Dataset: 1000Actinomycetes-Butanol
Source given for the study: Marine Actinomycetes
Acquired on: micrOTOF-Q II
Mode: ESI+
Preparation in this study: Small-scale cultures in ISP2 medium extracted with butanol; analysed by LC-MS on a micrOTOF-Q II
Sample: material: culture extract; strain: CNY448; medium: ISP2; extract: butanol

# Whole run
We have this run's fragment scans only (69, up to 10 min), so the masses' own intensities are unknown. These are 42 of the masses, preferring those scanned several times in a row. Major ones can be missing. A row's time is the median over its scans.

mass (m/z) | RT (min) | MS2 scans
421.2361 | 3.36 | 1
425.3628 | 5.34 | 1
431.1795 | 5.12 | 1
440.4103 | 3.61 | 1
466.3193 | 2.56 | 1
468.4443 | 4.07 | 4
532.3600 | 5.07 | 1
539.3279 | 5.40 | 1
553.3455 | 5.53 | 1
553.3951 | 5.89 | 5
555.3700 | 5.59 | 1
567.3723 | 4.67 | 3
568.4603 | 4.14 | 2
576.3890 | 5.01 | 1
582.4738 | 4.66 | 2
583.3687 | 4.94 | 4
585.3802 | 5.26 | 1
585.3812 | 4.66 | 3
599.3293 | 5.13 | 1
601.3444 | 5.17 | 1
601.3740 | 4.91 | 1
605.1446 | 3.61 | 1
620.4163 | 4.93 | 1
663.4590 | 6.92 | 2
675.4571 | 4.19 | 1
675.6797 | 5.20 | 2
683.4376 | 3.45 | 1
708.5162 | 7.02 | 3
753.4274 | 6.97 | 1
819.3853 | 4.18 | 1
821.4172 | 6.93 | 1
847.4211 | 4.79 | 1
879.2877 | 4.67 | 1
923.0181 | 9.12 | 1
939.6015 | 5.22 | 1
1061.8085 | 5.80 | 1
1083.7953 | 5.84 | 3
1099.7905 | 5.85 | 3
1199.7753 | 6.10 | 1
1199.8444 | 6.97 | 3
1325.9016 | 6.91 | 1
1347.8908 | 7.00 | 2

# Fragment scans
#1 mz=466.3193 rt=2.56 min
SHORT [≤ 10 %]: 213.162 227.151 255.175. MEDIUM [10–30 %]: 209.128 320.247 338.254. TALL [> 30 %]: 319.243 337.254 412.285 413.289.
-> Level 3: C26H43NO6 | [M+H]+ | glycocholic acid or isomer | CC(CCC(=O)NCC(=O)O)C1CCC2C3C(O)CC4CC(O)CCC4(C)C3CC(O)C12C Could also be glycohyocholic acid (CC(CCC(=O)NCC(=O)O)C1CCC2C3C(O)C(O)C4CC(O)CCC4(C)C3CCC12C).
Annotated peaks:
- 213.162 C16H21+
- 319.243 C24H31+
- 337.254 C24H33O+
- 412.285 C26H38NO3+ (loss of 3 H2O)

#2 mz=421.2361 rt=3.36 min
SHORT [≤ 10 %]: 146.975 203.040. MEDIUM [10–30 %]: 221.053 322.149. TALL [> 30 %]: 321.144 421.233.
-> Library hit: Tri(butoxyethyl)phosphate; C18H39O7P; [M+Na]+; CCCCOCCOP(=O)(OCCOCCCC)OCCOCCCC.
Annotated peaks:
- 321.144 C12H27NaO6P+
- 421.233 precursor

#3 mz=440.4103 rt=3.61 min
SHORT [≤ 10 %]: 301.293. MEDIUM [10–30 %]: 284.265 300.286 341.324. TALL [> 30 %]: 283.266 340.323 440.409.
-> Likely formula C27H53NO3 ([M+H]+, ion C27H54NO3+). Estimated probability 0.91.
Annotated peaks:
- 283.266 C18H35O2+
- 340.323 C21H42NO2+
- 440.409 precursor
Ranked candidates for C27H53NO3 [M+H]+:
- CCCCCCCCCCCCCCCC(=O)OCCN1C(C)(C)CC(O)CC1(C)C (in silico), p=0.20
- something else, p=0.80

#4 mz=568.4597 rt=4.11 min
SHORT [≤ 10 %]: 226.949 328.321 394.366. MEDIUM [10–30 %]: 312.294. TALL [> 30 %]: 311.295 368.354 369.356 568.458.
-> Likely formula C33H61NO6 ([M+H]+, ion C33H62NO6+). Estimated probability 0.84.
Annotated peaks:
- 311.295 C20H39O2+
- 328.321 C20H42NO2+
- 368.354 C23H46NO2+
- 394.366 C25H48NO2+
- 568.458 precursor
Ranked candidates for C33H61NO6 [M+H]+:
- CCCCCCCCCCCCCCCCCC(=O)OCCN1C(C)(C)CC(OC(=O)CCC(=O)O)CC1(C)C (in silico), p=0.21
- something else, p=0.79

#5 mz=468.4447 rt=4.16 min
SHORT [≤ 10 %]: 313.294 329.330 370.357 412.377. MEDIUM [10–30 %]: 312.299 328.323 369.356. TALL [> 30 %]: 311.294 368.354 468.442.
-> Tentatively CCCCCCCCCCCCCCCCCC(=O)OCCN1C(C)(C)CC(O)CC1(C)C or a related isomer (C29H57NO3, [M+H]+). Estimated probability 0.63. Class: Fatty Acyls.
Annotated peaks:
- 311.294 C20H39O2+
- 328.323 C20H42NO2+
- 368.354 C23H46NO2+
- 412.377 C25H50NO3+ (loss of C4H8)
- 468.442 precursor

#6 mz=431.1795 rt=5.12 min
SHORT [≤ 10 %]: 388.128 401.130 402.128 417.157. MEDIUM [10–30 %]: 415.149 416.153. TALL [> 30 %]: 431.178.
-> [M+H]+ of C26H26N2O2S; best candidate, uncertain: CC(C)(C)c1ccc2oc(-c3ccc(-c4nc5cc(C(C)(C)C)ccc5o4)s3)nc2c1. Estimated probability 0.59. Class: Benzoxazoles.
Annotated peaks:
- 401.130 C24H21N2O2S+ (loss of C2H6)
- 415.149 C25H23N2O2S+ (loss of CH4)
- 431.178 precursor
Ranked candidates for C26H26N2O2S [M+H]+:
- CC(C)(C)c1ccc2oc(-c3ccc(-c4nc5cc(C(C)(C)C)ccc5o4)s3)nc2c1, p=0.59
- CC1(C)CCN2CCC(C)(C)c3c2c1cc1cc(-c2nc4ccccc4s2)c(=O)oc31, p=0.05
- something else, p=0.36

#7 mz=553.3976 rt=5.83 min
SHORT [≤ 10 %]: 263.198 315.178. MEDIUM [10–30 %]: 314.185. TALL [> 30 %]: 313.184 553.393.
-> Likely formula C30H58O5S ([M+Na]+, ion C30H58NaO5S+). Estimated probability 0.71.
Annotated peaks:
- 263.198 C15H28NaO2+
- 313.184 C17H29O3S+
- 553.393 precursor
Ranked candidates for C30H58O5S [M+Na]+:
- Didodecyl 3,3'-sulphinylbispropionate, CCCCCCCCCCCCOC(=O)CC[S+]([O-])CCC(=O)OCCCCCCCCCCCC, p=0.37
- something else, p=0.63

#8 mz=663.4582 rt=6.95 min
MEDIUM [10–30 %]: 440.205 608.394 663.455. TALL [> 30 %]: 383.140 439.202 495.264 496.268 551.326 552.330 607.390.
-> Putatively Tris(2,4-di-tert-butylphenyl)phosphate (C42H63O4P, [M+H]+): CC(C)(C)c1ccc(OP(=O)(Oc2ccc(C(C)(C)C)cc2C(C)(C)C)Oc2ccc(C(C)(C)C)cc2C(C)(C)C)c(C(C)(C)C)c1.
Annotated peaks:
- 383.140 C22H24O4P+
- 439.202 C26H32O4P+
- 495.264 C30H40O4P+
- 551.326 C34H48O4P+
- 607.390 C38H56O4P+ (loss of C4H8)
- 663.455 precursor

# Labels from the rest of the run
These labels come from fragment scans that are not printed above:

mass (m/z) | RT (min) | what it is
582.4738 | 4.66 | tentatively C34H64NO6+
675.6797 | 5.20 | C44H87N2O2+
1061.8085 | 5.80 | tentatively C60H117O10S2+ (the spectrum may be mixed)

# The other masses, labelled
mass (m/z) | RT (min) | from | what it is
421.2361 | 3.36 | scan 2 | putatively Tri(butoxyethyl)phosphate, C18H39O7P [M+Na]+, usually a lab contaminant
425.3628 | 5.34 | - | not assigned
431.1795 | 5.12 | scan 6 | tentatively CC(C)(C)c1ccc2oc(-c3ccc(-c4nc5cc(C(C)(C)C)ccc5o4)s3)nc2c1, C26H26N2O2S [M+H]+, usually a lab contaminant
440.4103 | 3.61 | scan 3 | probably C27H53NO3 [M+H]+
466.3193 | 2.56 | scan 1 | tentatively glycocholic acid or an isomer, C26H43NO6 [M+H]+
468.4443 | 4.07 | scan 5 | tentatively CCCCCCCCCCCCCCCCCC(=O)OCCN1C(C)(C)CC(O)CC1(C)C or an isomer, C29H57NO3 [M+H]+, usually a lab contaminant
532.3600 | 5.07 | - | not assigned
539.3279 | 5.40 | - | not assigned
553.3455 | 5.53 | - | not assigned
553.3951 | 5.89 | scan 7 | probably C30H58O5S [M+Na]+
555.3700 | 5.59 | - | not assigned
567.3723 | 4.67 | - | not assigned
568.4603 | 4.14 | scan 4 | probably C33H61NO6 [M+H]+
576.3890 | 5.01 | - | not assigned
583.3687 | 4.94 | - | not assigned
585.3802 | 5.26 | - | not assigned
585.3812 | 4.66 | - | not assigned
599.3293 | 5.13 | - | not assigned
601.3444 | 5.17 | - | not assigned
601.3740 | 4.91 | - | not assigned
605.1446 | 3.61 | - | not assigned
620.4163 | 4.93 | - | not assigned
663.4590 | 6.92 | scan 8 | putatively Tris(2,4-di-tert-butylphenyl)phosphate, C42H63O4P [M+H]+, usually a lab contaminant
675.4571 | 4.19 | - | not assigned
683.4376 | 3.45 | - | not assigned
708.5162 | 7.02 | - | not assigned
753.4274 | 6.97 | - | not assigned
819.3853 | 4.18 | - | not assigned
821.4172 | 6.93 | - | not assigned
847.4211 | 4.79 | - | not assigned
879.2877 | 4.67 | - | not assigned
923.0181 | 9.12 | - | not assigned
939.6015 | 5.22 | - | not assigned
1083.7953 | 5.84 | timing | probably [2M+Na]+ of the molecule that gives 553.3951 (C30H58O5S)
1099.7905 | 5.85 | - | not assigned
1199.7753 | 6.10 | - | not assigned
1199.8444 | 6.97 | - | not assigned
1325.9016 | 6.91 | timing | probably [2M+H]+ of the molecule that gives 663.4590 (putatively Tris(2,4-di-tert-butylphenyl)phosphate), usually a lab contaminant
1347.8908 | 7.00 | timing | probably [2M+Na]+ of the molecule that gives 663.4590 (putatively Tris(2,4-di-tert-butylphenyl)phosphate), usually a lab contaminant

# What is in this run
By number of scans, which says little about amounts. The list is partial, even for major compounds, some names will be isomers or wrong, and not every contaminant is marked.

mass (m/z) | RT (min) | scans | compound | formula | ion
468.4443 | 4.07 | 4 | tentatively CCCCCCCCCCCCCCCCCC(=O)OCCN1C(C)(C)CC(O)CC1(C)C or an isomer, usually a lab contaminant | C29H57NO3 | [M+H]+
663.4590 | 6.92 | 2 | putatively Tris(2,4-di-tert-butylphenyl)phosphate, usually a lab contaminant | C42H63O4P | [M+H]+
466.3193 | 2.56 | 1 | tentatively glycocholic acid or an isomer | C26H43NO6 | [M+H]+
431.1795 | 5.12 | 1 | tentatively CC(C)(C)c1ccc2oc(-c3ccc(-c4nc5cc(C(C)(C)C)ccc5o4)s3)nc2c1, usually a lab contaminant | C26H26N2O2S | [M+H]+
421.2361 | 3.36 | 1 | putatively Tri(butoxyethyl)phosphate, usually a lab contaminant | C18H39O7P | [M+Na]+